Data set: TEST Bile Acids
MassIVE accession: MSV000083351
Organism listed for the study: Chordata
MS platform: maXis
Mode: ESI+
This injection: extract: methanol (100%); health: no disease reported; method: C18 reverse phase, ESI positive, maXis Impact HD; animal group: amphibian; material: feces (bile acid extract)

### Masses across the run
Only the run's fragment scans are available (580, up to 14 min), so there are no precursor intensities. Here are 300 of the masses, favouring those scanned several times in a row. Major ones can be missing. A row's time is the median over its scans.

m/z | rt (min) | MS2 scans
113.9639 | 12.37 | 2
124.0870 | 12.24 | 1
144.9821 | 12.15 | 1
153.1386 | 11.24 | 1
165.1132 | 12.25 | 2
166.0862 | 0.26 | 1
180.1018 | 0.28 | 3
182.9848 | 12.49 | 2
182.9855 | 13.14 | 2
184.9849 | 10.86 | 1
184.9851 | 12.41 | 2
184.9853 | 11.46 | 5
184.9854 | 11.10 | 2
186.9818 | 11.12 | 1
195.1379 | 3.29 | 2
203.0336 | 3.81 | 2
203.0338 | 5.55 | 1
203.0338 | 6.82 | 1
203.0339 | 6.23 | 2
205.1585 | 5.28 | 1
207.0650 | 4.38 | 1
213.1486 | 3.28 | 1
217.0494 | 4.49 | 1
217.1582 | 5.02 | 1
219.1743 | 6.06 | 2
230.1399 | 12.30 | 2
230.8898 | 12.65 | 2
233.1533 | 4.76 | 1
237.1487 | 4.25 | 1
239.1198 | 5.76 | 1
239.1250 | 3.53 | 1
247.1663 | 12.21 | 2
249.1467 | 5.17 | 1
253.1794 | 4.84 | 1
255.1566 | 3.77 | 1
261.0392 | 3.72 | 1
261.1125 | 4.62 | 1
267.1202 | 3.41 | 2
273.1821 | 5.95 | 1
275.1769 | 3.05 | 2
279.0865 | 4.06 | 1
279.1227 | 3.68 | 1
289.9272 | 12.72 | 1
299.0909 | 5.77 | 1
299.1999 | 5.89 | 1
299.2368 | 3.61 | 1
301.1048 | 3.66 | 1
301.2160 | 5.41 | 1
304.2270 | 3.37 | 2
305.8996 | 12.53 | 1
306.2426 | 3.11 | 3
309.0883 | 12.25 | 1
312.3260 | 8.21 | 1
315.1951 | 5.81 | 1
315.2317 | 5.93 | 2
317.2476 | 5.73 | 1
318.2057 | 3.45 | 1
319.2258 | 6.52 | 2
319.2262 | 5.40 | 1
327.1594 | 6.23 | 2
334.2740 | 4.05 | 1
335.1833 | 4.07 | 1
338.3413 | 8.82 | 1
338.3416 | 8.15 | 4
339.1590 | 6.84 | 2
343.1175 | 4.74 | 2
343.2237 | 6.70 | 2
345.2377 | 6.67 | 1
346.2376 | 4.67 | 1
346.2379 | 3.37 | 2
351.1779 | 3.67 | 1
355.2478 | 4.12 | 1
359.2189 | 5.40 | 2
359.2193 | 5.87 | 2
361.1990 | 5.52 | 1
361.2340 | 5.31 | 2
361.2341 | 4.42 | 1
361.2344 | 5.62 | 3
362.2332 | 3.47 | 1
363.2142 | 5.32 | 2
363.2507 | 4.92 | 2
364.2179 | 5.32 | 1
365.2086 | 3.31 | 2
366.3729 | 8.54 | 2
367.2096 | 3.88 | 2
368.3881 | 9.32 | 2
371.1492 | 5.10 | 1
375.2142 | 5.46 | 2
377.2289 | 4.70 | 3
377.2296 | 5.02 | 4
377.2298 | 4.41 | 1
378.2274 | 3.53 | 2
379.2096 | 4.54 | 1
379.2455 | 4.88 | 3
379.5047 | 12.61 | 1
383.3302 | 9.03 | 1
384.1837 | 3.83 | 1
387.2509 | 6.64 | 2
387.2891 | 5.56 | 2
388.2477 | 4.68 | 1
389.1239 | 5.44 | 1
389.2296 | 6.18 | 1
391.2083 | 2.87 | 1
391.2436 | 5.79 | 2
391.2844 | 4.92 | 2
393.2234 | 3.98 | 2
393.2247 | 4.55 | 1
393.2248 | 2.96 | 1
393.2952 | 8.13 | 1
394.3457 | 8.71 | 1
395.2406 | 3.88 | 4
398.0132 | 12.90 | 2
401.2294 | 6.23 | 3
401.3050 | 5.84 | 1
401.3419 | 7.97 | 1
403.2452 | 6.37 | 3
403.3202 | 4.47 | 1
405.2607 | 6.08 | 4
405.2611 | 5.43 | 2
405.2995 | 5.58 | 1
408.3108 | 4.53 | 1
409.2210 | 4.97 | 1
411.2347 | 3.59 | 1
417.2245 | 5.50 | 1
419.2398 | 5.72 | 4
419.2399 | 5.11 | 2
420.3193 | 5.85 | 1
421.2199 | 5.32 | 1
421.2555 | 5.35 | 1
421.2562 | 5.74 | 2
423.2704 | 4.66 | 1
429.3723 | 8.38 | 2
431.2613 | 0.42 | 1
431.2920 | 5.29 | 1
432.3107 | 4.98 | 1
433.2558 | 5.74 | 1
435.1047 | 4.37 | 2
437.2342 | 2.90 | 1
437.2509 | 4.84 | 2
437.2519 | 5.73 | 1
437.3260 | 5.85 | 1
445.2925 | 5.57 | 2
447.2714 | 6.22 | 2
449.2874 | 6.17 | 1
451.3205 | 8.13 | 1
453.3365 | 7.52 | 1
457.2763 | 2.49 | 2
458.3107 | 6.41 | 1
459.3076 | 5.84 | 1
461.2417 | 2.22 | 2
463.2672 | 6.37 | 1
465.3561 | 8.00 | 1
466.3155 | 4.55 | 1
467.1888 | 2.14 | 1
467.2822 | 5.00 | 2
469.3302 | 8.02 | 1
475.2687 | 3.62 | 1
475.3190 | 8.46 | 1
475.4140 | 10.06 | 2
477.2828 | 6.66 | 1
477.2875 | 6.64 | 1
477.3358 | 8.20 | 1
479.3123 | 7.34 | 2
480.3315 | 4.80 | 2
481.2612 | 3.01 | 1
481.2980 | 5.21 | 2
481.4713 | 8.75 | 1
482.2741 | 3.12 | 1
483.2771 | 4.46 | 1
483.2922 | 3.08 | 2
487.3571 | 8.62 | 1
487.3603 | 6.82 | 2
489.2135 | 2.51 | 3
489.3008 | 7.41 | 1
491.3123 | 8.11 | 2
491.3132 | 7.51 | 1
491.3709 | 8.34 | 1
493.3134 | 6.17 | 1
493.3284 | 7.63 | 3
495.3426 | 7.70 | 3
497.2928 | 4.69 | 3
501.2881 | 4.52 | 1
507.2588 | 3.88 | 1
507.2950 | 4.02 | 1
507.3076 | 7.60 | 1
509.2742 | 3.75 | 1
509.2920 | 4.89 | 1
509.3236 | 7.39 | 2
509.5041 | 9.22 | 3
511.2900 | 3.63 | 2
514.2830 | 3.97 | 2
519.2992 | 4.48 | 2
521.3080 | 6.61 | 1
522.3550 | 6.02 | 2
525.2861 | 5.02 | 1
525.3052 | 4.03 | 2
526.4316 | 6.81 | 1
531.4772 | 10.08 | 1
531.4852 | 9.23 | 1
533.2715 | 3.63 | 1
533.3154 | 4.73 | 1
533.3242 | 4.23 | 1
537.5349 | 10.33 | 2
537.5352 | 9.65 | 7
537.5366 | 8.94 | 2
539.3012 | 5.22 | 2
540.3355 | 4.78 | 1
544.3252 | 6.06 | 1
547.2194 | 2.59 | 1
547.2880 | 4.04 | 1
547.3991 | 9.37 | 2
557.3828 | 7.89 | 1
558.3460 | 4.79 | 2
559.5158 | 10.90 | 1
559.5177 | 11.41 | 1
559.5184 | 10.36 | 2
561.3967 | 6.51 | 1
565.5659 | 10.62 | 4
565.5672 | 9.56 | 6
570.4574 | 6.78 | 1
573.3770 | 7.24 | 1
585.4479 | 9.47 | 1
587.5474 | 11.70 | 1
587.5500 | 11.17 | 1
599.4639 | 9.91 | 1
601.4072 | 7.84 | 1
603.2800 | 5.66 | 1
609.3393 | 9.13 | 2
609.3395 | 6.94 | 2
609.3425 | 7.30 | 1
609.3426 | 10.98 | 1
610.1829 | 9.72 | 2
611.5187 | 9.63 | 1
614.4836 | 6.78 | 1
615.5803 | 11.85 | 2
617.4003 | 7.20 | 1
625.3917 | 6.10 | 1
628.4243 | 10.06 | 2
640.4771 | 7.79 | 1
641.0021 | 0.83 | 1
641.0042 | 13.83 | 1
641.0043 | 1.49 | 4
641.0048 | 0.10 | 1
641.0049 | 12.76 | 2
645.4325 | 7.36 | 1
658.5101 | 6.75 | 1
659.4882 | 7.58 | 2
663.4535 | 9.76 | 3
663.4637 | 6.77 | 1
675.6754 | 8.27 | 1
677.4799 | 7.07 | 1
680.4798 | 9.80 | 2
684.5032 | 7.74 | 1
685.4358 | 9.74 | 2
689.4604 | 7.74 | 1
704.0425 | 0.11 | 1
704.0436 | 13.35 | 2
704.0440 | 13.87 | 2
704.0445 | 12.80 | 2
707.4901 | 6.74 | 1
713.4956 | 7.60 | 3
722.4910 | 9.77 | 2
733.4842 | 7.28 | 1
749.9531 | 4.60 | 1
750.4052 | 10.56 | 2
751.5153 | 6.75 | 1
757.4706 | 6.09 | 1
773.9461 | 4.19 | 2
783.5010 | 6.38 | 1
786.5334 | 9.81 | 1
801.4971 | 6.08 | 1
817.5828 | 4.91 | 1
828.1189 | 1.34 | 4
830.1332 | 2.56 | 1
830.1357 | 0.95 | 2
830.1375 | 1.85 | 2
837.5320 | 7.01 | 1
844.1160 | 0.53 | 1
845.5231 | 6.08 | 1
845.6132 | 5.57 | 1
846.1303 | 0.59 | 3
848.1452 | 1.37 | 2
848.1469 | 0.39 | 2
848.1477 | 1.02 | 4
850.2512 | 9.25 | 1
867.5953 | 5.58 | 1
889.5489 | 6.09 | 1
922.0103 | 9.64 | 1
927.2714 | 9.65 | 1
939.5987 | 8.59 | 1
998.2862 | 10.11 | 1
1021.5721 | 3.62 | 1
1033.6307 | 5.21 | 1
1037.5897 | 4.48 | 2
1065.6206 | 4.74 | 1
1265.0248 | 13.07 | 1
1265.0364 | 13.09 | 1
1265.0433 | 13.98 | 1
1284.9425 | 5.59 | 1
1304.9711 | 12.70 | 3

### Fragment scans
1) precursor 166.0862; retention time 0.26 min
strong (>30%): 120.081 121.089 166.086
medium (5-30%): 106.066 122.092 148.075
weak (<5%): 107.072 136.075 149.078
Likely Phenylalanine, NC(Cc1ccccc1)C(=O)O (C9H11NO2, [M+H]+). (p = 0.86).
Peaks: 106.066: C7H8N+ (C2H4O2 lost); 120.081: C8H10N+ phenylalanine immonium; 121.089: C8H11N+•; 148.075: C9H10NO+ (H2O lost); 166.086: C9H12NO2+ precursor
Structure candidates for C9H11NO2 [M+H]+, most likely first: Phenylalanine, NC(Cc1ccccc1)C(=O)O (0.86); something else (0.14)

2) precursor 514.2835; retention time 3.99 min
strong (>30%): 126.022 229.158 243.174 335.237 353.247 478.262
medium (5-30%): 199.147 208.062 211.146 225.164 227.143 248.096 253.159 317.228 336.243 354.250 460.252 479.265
[M+H]+ of C26H43NO7S; best candidate, uncertain: 7-oxo-taurodeoxycholate, CC(CCC(=O)NCCS(=O)(=O)O)C1CCC2C3C(=O)CC4CC(O)CCC4(C)C3CC(O)C12C. (p = 0.67). Likely class: Steroids and steroid derivatives.
Peaks: 126.022: C2H8NO3S+; 225.164: C17H21+; 227.143: C16H19O+; 229.158: C16H21O+; 243.174: C17H23O+; 248.096: C10H18NO4S+; 253.159: C18H21O+; 335.237: C24H31O+; 353.247: C24H33O2+; 460.252: C26H38NO4S+ (3 H2O lost); 478.262: C26H40NO5S+ (2 H2O lost)
Structure candidates for C26H43NO7S [M+H]+, most likely first: 7-oxo-taurodeoxycholate, CC(CCC(=O)NCCS(=O)(=O)O)C1CCC2C3C(=O)CC4CC(O)CCC4(C)C3CC(O)C12C (0.67); something else (0.33)

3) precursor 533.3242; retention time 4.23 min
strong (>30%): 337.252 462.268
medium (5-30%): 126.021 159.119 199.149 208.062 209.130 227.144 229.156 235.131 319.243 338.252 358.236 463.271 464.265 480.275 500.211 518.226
Likely Taurocholic acid, CC(CCC(=O)NCCS(=O)(=O)O)C1CCC2C3C(O)CC4CC(O)CCC4(C)C3CC(O)C12C or a close isomer (C26H45NO7S, [M+NH4]+).

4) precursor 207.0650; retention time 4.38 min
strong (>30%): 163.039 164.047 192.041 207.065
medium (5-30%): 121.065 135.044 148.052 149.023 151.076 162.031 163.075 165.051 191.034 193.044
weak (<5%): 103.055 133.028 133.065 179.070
Level 2: Citropten | C11H10O4 | [M+H]+ | c1(OC)cc(OC)cc2oc(=O)ccc12.
Peaks: 121.065: C8H9O+ (C3H2O3 lost); 133.028: C8H5O2+ (C3H6O2 lost); 133.065: C9H9O+ (C2H2O3 lost); 135.044: C8H7O2+ (C3H4O2 lost); 148.052: C9H8O2+•; 149.023: C8H5O3+ (C3H6O lost); 151.076: C9H11O2+ (C2O2 lost); 163.039: C9H7O3+ (C2H4O lost); 163.075: C10H11O2+ (CO2 lost); 164.047: C9H8O3+•; 179.070: C10H11O3+ (CO lost); 191.034: C10H7O4+ (CH4 lost); 192.041: C10H8O4+•; 207.065: C11H11O4+ precursor

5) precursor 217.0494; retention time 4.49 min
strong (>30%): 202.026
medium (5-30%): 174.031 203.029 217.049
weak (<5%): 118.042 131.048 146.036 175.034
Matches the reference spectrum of Bergapten. Formula C12H8O4, ion [M+H]+, structure c1(OC)c2ccoc2cc2oc(=O)ccc12. The spectrum does not separate it from methoxsalen (COc1c2occc2cc2ccc(=O)oc12).
Peaks: 174.031: C10H6O3+•; 202.026: C11H6O4+•; 217.049: C12H9O4+ precursor

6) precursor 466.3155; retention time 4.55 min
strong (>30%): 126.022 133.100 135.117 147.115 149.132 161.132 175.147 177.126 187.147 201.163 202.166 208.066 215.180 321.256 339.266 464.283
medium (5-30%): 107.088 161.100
[M+H]+ of C26H43NO6; a weak lead is glycocholic acid, CC(CCC(=O)NCC(=O)O)C1CCC2C3C(O)CC4CC(O)CCC4(C)C3CC(O)C12C or something close to it.

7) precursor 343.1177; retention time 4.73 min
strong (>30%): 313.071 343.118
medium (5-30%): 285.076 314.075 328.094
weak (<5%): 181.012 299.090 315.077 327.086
Level 3: C19H18O6 | [M+H]+ | 6-Demethoxytangeretin or isomer | COc1ccc(-c2cc(=O)c3c(OC)cc(OC)c(OC)c3o2)cc1.
Peaks: 181.012: C8H5O5+; 285.076: C16H13O5+ (C3H6O lost); 313.071: C17H13O6+ (C2H6 lost); 327.086: C18H15O6+ (CH4 lost); 328.094: C18H16O6+•; 343.118: C19H19O6+ precursor

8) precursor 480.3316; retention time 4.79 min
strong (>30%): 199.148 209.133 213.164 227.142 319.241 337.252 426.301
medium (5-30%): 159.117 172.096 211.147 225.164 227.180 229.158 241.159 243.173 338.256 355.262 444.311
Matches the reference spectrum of Ala-CA. Formula C27H45NO6, ion [M+H]+, structure CC(NC(=O)CCC(C)C1CCC2C3C(O)CC4CC(O)CCC4(C)C3CC(O)C12C)C(=O)O.
Peaks: 159.117: C12H15+; 172.096: C8H14NO3+ from *C(C)CCC(=O)NC(C)C(=O)O; 199.148: C15H19+; 209.133: C16H17+; 211.147: C16H19+; 213.164: C16H21+; 225.164: C17H21+; 229.158: C16H21O+; 241.159: C17H21O+; 243.173: C17H23O+; 319.241: C24H31+; 337.252: C24H33O+; 426.301: C27H40NO3+ (3 H2O lost); 444.311: C27H42NO4+ (2 H2O lost)

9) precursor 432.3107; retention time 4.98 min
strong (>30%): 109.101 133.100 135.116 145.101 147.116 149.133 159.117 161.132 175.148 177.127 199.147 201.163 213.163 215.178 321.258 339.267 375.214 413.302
Likely Glycoursodeoxycholic acid, CC(CCC(=O)NCC(=O)O)C1CCC2C3C(O)CC4CC(O)CCC4(C)C3CCC12C or a close isomer (C26H43NO5, [M+H-H2O]+). (p = 0.83).
Peaks: 109.101: C8H13+; 133.100: C10H13+; 135.116: C10H15+; 145.101: C11H13+; 147.116: C11H15+; 149.133: C11H17+; 159.117: C12H15+; 161.132: C12H17+; 175.148: C13H19+; 177.127: C12H17O+; 201.163: C15H21+; 213.163: C16H21+; 321.258: C24H33+; 339.267: C24H35O+ (C2H7NO3 lost)
Structure candidates, most likely first: Glycoursodeoxycholic acid, CC(CCC(=O)NCC(=O)O)C1CCC2C3C(O)CC4CC(O)CCC4(C)C3CCC12C as [M+H-H2O]+ (0.18); CC(CCC(=O)NCC(=O)O)C1CCC2C3CC=C4CC(O)CCC4(C)C3CCC12C as [M+H]+ (0.06); Glycohyodeoxycholic acid, CC(CCC(=O)NCC(=O)O)C1CCC2C3CC(O)C4CC(O)CCC4(C)C3CCC12C as [M+H-H2O]+ (0.04); something else (0.72)

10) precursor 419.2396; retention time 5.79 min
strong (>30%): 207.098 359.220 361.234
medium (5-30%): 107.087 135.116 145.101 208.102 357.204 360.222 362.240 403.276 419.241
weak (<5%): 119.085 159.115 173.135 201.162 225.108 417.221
Likely formula C22H36O6 ([M+Na]+, ion C22H36NaO6+). (p = 0.93).
Peaks: 135.116: C10H15+; 145.101: C11H13+; 207.098: C10H16NaO3+; 357.204: C20H30NaO4+ (C2H6O2 lost); 359.220: C22H31O4+; 361.234: C20H34NaO4+ (C2H2O2 lost); 419.241: C22H36NaO6+ precursor

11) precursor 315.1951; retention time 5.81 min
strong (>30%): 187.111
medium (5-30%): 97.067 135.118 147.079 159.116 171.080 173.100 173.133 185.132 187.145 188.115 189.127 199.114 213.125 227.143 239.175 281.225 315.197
Likely CC(C)c1ccc2c(c1)C(=O)CC1C(C)(C(=O)O)CCCC21C or a close isomer (C20H26O3, [M+H]+). (p = 0.76).
Peaks: 159.116: C12H15+; 171.080: C12H11O+; 173.133: C13H17+; 185.132: C14H17+; 187.111: C13H15O+; 189.127: C13H17O+; 227.143: C16H19O+ (C4H8O2 lost); 315.197: C20H27O3+ precursor
Structure candidates for C20H26O3 [M+H]+, most likely first: CC(C)c1ccc2c(c1)C(=O)CC1C(C)(C(=O)O)CCCC21C (0.47); CCc1c(C)ccc2c1C(=O)CC1C(C)(C(=O)O)CCCC21C (0.04); something else (0.49)

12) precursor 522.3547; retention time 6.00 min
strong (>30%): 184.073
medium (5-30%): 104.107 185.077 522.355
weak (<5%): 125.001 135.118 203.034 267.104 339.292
[M+H]+ of LPC 18:1, C26H52NO7P (rule-based lipid annotation). The chain is known only by its carbons and double bonds.
Peaks: 104.107: C5H14NO+; 184.073: C5H15NO4P+; 522.355: C26H53NO7P+ precursor

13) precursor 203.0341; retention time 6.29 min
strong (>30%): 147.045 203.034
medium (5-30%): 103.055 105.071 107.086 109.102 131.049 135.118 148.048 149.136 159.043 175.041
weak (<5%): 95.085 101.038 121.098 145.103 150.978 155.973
[M+H]+ of C11H6O4; best candidate, uncertain: Bergaptol, O=c1ccc2c(O)c3ccoc3cc2o1. (p = 0.58).
Peaks: 103.055: C8H7+ (C3O4 lost); 131.049: C9H7O+ (C2O3 lost); 147.045: C9H7O2+ (C2O2 lost); 203.034: C11H7O4+ precursor
Structure candidates for C11H6O4 [M+H]+, most likely first: Bergaptol, O=c1ccc2c(O)c3ccoc3cc2o1 (0.58); Xanthotoxol, O=c1ccc2cc3ccoc3c(O)c2o1 (0.10); Isobergaptol, O=c1ccc2c(O)cc3occc3c2o1 (0.04); something else (0.28)

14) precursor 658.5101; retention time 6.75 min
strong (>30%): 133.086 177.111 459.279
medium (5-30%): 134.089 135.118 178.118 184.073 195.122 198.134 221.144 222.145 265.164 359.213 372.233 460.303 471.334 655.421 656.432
[M+NH4]+ of C33H68O11; a weak lead is C13-Alcohol-10-ethoxylate, CCCCCCCCCCCCCOCCOCCOCCOCCOCCOCCOCCOCCOCCOCCO or something close to it. (p = 0.50).
Peaks: 133.086: C6H13O3+; 177.111: C8H17O4+; 195.122: C8H19O5+; 265.164: C12H25O6+; 459.279: C20H43O11+
Structure candidates for C33H68O11 [M+NH4]+, most likely first: C13-Alcohol-10-ethoxylate, CCCCCCCCCCCCCOCCOCCOCCOCCOCCOCCOCCOCCOCCOCCO (0.23); something else (0.77)

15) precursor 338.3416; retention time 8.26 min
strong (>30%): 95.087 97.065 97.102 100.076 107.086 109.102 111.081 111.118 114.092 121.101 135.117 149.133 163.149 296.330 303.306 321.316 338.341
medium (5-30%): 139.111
Likely formula C22H43NO ([M+H]+, ion C22H44NO+). (p = 0.98).
Peaks: 97.065: C6H9O+; 97.102: C7H13+; 100.076: C5H10NO+; 107.086: C8H11+; 109.102: C8H13+; 111.081: C7H11O+; 111.118: C8H15+; 114.092: C6H12NO+; 121.101: C9H13+; 135.117: C10H15+; 139.111: C9H15O+; 163.149: C12H19+; 296.330: C20H42N+ (C2H2O lost); 338.341: C22H44NO+ precursor

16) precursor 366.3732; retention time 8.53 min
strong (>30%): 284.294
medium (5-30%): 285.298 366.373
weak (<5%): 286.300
[M+H]+ of C24H47NO; a weak lead is N-cyclohexyloctadecanamide, CCCCCCCCCCCCCCCCCC(=O)NC1CCCCC1 or something close to it. (p = 0.66).
Peaks: 284.294: C18H38NO+ (C6H10 lost); 366.373: C24H48NO+ precursor

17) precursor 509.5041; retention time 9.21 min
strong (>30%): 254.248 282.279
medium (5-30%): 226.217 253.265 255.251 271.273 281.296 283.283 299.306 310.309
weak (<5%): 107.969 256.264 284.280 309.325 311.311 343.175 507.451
[M+H]+ of C32H64N2O2; a weak lead is N-[2-(tetradecanoylamino)ethyl]hexadecanamide, CCCCCCCCCCCCCCCC(=O)NCCNC(=O)CCCCCCCCCCCCC or something close to it. (p = 0.50). Likely class: Fatty Acyls.
Peaks: 226.217: C14H28NO+; 253.265: C16H33N2+; 254.248: C16H32NO+; 271.273: C16H35N2O+; 282.279: C18H36NO+; 299.306: C18H39N2O+

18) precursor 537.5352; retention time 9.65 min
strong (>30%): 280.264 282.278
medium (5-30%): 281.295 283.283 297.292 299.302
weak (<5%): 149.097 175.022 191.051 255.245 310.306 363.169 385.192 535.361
[M+H]+ of C34H68N2O2; a weak lead is N-[2-(hexadecanoylamino)ethyl]hexadecanamide, CCCCCCCCCCCCCCCC(=O)NCCNC(=O)CCCCCCCCCCCCCCC or something close to it. This scan alone may not settle the call. (p = 0.67).
Peaks: 280.264: C18H34NO+; 281.295: C18H37N2+; 282.278: C18H36NO+

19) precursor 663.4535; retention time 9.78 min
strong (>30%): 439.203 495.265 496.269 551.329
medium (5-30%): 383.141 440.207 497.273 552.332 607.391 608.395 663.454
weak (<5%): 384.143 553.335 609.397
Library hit: Tris(2,4-di-tert-butylphenyl)phosphate; C42H63O4P; [M+H]+; CC(C)(C)c1ccc(OP(=O)(Oc2ccc(C(C)(C)C)cc2C(C)(C)C)Oc2ccc(C(C)(C)C)cc2C(C)(C)C)c(C(C)(C)C)c1.
Peaks: 383.141: C22H24O4P+; 439.203: C26H32O4P+; 495.265: C30H40O4P+; 551.329: C34H48O4P+; 607.391: C38H56O4P+ (C4H8 lost); 663.454: C42H64O4P+ precursor

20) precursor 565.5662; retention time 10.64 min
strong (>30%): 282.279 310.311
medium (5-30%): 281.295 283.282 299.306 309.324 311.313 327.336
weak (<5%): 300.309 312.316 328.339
Likely N-[2-(hexadecanoylamino)ethyl]octadecanamide, CCCCCCCCCCCCCCCCCC(=O)NCCNC(=O)CCCCCCCCCCCCCCC or a close isomer (C36H72N2O2, [M+H]+). (p = 0.73).
Peaks: 281.295: C18H37N2+; 282.279: C18H36NO+; 299.306: C18H39N2O+; 310.311: C20H40NO+; 327.336: C20H43N2O+

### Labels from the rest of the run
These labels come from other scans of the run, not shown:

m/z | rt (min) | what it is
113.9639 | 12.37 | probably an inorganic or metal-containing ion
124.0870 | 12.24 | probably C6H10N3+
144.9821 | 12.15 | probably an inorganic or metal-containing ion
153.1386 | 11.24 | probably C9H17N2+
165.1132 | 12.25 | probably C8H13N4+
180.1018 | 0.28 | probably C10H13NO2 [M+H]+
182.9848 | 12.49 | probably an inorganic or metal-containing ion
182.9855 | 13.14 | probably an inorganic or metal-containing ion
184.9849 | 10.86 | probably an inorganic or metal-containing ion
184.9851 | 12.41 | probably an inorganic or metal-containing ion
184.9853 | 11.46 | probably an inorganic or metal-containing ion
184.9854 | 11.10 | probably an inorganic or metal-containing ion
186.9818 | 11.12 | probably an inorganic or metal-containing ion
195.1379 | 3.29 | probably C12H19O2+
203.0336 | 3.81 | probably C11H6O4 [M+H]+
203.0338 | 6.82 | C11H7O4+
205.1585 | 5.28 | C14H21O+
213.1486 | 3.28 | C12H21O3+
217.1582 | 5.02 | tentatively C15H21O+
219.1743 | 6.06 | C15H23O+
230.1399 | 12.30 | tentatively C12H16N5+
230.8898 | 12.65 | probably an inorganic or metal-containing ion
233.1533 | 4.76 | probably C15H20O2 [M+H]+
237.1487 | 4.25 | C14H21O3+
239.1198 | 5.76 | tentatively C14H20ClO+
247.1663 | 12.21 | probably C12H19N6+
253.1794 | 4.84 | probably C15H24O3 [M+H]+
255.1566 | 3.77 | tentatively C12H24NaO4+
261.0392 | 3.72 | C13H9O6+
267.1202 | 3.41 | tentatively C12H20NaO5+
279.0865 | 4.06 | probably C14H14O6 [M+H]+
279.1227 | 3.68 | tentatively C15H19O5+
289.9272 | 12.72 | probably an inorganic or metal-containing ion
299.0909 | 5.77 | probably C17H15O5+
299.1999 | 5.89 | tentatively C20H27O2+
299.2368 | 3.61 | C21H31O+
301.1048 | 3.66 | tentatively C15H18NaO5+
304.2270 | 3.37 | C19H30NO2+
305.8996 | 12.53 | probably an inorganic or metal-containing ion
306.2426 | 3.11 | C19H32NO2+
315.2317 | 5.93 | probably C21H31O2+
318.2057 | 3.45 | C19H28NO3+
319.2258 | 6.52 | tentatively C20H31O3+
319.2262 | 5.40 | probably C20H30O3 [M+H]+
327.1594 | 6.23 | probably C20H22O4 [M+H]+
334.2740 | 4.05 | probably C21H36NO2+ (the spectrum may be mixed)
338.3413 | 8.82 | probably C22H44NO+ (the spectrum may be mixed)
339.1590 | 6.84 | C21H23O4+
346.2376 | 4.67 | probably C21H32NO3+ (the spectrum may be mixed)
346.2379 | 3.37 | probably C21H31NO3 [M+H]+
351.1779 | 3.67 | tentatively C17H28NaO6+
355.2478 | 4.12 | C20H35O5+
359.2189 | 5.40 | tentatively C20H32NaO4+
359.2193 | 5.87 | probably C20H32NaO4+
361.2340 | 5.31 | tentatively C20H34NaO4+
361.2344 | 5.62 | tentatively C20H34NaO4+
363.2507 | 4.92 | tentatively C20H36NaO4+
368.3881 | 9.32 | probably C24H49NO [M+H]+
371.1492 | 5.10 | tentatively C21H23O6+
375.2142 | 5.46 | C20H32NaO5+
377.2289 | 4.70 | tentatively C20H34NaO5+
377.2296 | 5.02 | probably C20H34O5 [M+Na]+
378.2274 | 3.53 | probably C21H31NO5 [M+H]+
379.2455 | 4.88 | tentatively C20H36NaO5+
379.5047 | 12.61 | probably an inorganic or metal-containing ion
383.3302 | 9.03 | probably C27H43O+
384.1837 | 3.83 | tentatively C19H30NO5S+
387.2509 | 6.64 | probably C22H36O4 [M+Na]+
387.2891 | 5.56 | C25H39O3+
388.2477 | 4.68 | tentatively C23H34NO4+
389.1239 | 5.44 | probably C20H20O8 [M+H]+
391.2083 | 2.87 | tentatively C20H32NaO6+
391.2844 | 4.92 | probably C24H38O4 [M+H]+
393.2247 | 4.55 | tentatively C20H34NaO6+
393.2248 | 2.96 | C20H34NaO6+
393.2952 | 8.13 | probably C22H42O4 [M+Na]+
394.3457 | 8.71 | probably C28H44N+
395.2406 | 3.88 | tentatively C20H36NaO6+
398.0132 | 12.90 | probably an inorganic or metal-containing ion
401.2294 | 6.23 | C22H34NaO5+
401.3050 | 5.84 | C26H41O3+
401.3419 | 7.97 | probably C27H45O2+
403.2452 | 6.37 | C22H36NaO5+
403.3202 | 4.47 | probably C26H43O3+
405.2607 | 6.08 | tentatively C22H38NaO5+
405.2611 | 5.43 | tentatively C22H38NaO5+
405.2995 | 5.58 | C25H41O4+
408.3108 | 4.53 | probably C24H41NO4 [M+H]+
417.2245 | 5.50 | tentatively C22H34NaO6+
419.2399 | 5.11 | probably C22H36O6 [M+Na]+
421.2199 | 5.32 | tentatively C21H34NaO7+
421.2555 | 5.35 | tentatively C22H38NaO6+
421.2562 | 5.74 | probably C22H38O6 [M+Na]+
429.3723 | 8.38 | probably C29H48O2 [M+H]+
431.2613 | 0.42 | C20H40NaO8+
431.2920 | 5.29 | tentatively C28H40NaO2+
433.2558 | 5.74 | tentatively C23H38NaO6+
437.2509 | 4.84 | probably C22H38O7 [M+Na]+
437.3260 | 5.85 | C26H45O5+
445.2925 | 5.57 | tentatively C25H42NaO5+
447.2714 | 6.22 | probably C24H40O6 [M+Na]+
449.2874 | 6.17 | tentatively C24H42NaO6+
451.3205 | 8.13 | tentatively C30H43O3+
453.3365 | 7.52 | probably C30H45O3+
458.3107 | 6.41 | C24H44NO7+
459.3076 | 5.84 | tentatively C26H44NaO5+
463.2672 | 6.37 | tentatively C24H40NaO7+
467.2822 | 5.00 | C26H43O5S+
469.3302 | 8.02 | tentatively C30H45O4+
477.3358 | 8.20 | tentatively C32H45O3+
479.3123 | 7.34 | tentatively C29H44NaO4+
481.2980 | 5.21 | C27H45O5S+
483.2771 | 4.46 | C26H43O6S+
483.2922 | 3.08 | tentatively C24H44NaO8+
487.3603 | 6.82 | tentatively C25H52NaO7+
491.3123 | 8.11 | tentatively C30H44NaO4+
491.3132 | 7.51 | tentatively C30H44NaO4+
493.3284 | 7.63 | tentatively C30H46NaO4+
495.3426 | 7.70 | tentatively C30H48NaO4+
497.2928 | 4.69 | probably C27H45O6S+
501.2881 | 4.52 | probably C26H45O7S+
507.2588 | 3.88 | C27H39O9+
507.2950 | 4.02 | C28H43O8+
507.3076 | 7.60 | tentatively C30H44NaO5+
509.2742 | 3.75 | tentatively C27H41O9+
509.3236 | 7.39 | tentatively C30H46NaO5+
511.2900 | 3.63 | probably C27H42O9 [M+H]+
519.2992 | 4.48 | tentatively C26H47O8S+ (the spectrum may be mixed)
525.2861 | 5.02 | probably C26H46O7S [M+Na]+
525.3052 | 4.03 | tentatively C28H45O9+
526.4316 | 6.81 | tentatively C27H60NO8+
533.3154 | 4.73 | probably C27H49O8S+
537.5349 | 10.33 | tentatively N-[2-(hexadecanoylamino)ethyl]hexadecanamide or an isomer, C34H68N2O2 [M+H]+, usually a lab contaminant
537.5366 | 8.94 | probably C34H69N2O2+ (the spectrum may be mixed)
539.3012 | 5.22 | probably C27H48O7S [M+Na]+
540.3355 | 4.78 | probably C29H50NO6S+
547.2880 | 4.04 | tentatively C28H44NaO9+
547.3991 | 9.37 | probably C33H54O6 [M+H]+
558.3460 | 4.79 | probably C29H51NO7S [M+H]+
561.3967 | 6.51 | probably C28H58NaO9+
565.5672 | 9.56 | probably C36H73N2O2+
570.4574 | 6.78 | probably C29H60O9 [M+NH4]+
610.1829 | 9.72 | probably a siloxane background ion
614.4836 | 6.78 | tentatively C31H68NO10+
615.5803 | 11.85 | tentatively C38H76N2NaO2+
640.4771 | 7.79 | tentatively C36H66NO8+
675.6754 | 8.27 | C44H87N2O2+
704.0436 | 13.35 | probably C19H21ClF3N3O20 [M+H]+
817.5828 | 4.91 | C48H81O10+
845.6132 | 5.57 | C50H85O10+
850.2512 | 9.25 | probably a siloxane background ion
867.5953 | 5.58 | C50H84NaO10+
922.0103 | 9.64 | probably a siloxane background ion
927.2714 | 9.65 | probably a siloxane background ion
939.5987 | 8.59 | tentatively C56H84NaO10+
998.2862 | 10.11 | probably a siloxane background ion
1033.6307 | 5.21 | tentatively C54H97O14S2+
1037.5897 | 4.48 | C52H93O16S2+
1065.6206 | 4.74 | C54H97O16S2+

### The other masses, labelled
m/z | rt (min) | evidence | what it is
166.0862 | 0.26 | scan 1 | likely Phenylalanine, C9H11NO2 [M+H]+
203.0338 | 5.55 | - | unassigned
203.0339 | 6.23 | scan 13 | tentatively Bergaptol, C11H6O4 [M+H]+
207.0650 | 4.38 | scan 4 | putatively Citropten, C11H10O4 [M+H]+
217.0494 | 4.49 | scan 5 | putatively Bergapten or an isomer, C12H8O4 [M+H]+
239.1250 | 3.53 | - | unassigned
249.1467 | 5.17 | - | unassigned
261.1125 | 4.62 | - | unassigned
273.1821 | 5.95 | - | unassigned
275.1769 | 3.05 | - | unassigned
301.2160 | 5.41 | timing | probably [M+H-H2O]+ of the molecule that gives 319.2262 (C20H30O3)
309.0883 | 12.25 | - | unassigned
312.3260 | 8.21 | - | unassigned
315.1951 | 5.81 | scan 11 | likely CC(C)c1ccc2c(c1)C(=O)CC1C(C)(C(=O)O)CCCC21C or an isomer, C20H26O3 [M+H]+
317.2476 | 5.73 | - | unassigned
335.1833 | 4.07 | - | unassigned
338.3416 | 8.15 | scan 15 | probably C22H43NO [M+H]+
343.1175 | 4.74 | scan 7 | tentatively 6-Demethoxytangeretin or an isomer, C19H18O6 [M+H]+
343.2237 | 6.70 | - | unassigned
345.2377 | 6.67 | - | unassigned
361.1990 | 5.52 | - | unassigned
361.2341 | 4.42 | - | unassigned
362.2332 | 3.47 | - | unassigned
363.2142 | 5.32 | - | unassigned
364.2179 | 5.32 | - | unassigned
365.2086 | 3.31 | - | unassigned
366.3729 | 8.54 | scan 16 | tentatively N-cyclohexyloctadecanamide or an isomer, C24H47NO [M+H]+, usually a lab contaminant
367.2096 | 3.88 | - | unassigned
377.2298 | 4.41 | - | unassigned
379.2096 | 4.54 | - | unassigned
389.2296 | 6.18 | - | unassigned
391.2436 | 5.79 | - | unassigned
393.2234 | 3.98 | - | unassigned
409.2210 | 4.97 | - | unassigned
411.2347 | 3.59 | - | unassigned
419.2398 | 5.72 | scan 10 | probably C22H36O6 [M+Na]+
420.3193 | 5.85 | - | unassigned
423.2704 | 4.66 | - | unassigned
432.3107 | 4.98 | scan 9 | likely Glycoursodeoxycholic acid or an isomer, C26H43NO5 [M+H-H2O]+
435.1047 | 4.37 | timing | probably [2M+Na]+ of the molecule that gives 207.0650 (putatively Citropten)
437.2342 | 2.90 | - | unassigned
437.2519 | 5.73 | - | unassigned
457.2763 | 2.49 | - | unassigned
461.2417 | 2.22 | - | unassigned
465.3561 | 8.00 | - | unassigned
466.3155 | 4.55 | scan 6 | tentatively glycocholic acid or an isomer, C26H43NO6 [M+H]+
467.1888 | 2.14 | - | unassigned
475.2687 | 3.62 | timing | probably [M+H-2H2O]+ of the molecule that gives 511.2900 (C27H42O9)
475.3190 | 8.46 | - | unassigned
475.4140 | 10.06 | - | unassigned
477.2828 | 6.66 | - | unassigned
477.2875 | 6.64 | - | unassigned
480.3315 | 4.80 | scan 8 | putatively Ala-CA, C27H45NO6 [M+H]+
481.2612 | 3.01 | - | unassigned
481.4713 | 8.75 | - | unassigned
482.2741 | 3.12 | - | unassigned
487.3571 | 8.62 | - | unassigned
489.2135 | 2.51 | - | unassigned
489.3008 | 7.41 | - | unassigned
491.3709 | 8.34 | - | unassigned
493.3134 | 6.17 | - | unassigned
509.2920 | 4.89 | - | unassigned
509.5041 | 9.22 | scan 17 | tentatively N-[2-(tetradecanoylamino)ethyl]hexadecanamide or an isomer, C32H64N2O2 [M+H]+, usually a lab contaminant
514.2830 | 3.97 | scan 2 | tentatively 7-oxo-taurodeoxycholate, C26H43NO7S [M+H]+
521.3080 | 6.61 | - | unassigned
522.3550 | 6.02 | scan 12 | LPC 18:1, C26H52NO7P [M+H]+
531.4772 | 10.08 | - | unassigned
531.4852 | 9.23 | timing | probably [M+Na]+ of the molecule that gives 509.5041 (C32H64N2O2), usually a lab contaminant
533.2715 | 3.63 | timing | probably [M+Na]+ of the molecule that gives 511.2900 (C27H42O9)
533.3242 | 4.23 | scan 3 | likely Taurocholic acid or an isomer, C26H45NO7S [M+NH4]+
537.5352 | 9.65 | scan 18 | tentatively N-[2-(hexadecanoylamino)ethyl]hexadecanamide or an isomer, C34H68N2O2 [M+H]+, usually a lab contaminant
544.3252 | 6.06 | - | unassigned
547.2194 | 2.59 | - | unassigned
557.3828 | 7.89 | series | likely an ethoxylated polymer, one of a series with steps of C2H4O
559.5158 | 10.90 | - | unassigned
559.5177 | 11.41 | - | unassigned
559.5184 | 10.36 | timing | probably [M+Na]+ of the molecule that gives 537.5349 (tentatively N-[2-(hexadecanoylamino)ethyl]hexadecanamide or an isomer), usually a lab contaminant
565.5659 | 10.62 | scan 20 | likely N-[2-(hexadecanoylamino)ethyl]octadecanamide or an isomer, C36H72N2O2 [M+H]+, usually a lab contaminant
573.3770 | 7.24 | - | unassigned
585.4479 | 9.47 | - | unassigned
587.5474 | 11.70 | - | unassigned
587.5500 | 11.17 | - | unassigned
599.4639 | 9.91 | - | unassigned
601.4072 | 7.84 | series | likely an ethoxylated polymer, one of a series with steps of C2H4O
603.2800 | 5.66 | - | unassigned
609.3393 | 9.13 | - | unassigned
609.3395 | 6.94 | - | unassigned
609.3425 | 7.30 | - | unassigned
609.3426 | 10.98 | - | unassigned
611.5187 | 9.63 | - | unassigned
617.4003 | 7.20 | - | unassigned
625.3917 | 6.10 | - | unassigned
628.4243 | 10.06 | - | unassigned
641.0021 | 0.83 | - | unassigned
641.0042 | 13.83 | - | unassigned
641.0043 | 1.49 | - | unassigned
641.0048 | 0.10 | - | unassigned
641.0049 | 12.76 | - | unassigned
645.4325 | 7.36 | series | likely an ethoxylated polymer, one of a series with steps of C2H4O
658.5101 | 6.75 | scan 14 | tentatively C13-Alcohol-10-ethoxylate or an isomer, C33H68O11 [M+NH4]+, usually a lab contaminant
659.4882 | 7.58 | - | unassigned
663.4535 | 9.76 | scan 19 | putatively Tris(2,4-di-tert-butylphenyl)phosphate, C42H63O4P [M+H]+, usually a lab contaminant
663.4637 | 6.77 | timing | probably [M+Na]+ of the molecule that gives 658.5101 (tentatively C13-Alcohol-10-ethoxylate or an isomer), usually a lab contaminant
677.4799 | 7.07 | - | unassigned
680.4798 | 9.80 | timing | probably [M+NH4]+ of the molecule that gives 663.4535 (putatively Tris(2,4-di-tert-butylphenyl)phosphate), usually a lab contaminant
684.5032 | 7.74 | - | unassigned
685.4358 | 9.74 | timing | probably [M+Na]+ of the molecule that gives 663.4535 (putatively Tris(2,4-di-tert-butylphenyl)phosphate), usually a lab contaminant
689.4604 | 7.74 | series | likely an ethoxylated polymer, one of a series with steps of C2H4O
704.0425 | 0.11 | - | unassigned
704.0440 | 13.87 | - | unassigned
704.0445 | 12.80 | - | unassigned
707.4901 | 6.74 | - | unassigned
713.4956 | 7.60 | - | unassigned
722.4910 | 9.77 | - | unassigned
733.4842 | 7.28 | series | likely an ethoxylated polymer, one of a series with steps of C2H4O
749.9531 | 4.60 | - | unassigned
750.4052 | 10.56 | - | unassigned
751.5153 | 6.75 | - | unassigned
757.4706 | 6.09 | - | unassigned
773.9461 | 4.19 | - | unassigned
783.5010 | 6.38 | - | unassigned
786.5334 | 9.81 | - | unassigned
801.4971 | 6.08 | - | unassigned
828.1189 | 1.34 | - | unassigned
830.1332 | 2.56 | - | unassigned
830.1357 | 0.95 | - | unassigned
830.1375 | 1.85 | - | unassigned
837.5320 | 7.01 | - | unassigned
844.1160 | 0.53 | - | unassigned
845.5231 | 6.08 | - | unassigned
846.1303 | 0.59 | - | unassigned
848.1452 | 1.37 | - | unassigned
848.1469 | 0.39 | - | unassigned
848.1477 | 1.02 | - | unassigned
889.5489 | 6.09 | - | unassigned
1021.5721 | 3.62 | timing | probably [2M+H]+ of the molecule that gives 511.2900 (C27H42O9)
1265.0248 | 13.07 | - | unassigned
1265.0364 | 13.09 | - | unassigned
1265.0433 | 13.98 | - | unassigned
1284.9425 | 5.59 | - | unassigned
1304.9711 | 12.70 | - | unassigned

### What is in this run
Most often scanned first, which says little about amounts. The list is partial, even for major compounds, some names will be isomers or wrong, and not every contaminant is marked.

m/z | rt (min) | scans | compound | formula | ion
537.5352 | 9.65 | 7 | tentatively N-[2-(hexadecanoylamino)ethyl]hexadecanamide or an isomer, usually a lab contaminant | C34H68N2O2 | [M+H]+
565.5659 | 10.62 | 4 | likely N-[2-(hexadecanoylamino)ethyl]octadecanamide or an isomer, usually a lab contaminant | C36H72N2O2 | [M+H]+
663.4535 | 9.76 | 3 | putatively Tris(2,4-di-tert-butylphenyl)phosphate, usually a lab contaminant | C42H63O4P | [M+H]+
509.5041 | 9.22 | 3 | tentatively N-[2-(tetradecanoylamino)ethyl]hexadecanamide or an isomer, usually a lab contaminant | C32H64N2O2 | [M+H]+
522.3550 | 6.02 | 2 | LPC 18:1 | C26H52NO7P | [M+H]+
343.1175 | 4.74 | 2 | tentatively 6-Demethoxytangeretin or an isomer | C19H18O6 | [M+H]+
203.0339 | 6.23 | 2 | tentatively Bergaptol | C11H6O4 | [M+H]+
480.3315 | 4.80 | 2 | putatively Ala-CA | C27H45NO6 | [M+H]+
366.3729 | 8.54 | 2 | tentatively N-cyclohexyloctadecanamide or an isomer, usually a lab contaminant | C24H47NO | [M+H]+
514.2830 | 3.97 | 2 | tentatively 7-oxo-taurodeoxycholate | C26H43NO7S | [M+H]+
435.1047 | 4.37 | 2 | putatively Citropten | C11H10O4 | probably [2M+Na]+
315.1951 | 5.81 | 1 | likely CC(C)c1ccc2c(c1)C(=O)CC1C(C)(C(=O)O)CCCC21C or an isomer | C20H26O3 | [M+H]+
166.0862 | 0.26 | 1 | likely Phenylalanine | C9H11NO2 | [M+H]+
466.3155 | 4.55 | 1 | tentatively glycocholic acid or an isomer | C26H43NO6 | [M+H]+
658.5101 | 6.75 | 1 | tentatively C13-Alcohol-10-ethoxylate or an isomer, usually a lab contaminant | C33H68O11 | [M+NH4]+
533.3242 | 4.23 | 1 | likely Taurocholic acid or an isomer | C26H45NO7S | [M+NH4]+
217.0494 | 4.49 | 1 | putatively Bergapten or an isomer | C12H8O4 | [M+H]+
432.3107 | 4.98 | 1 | likely Glycoursodeoxycholic acid or an isomer | C26H43NO5 | [M+H-H2O]+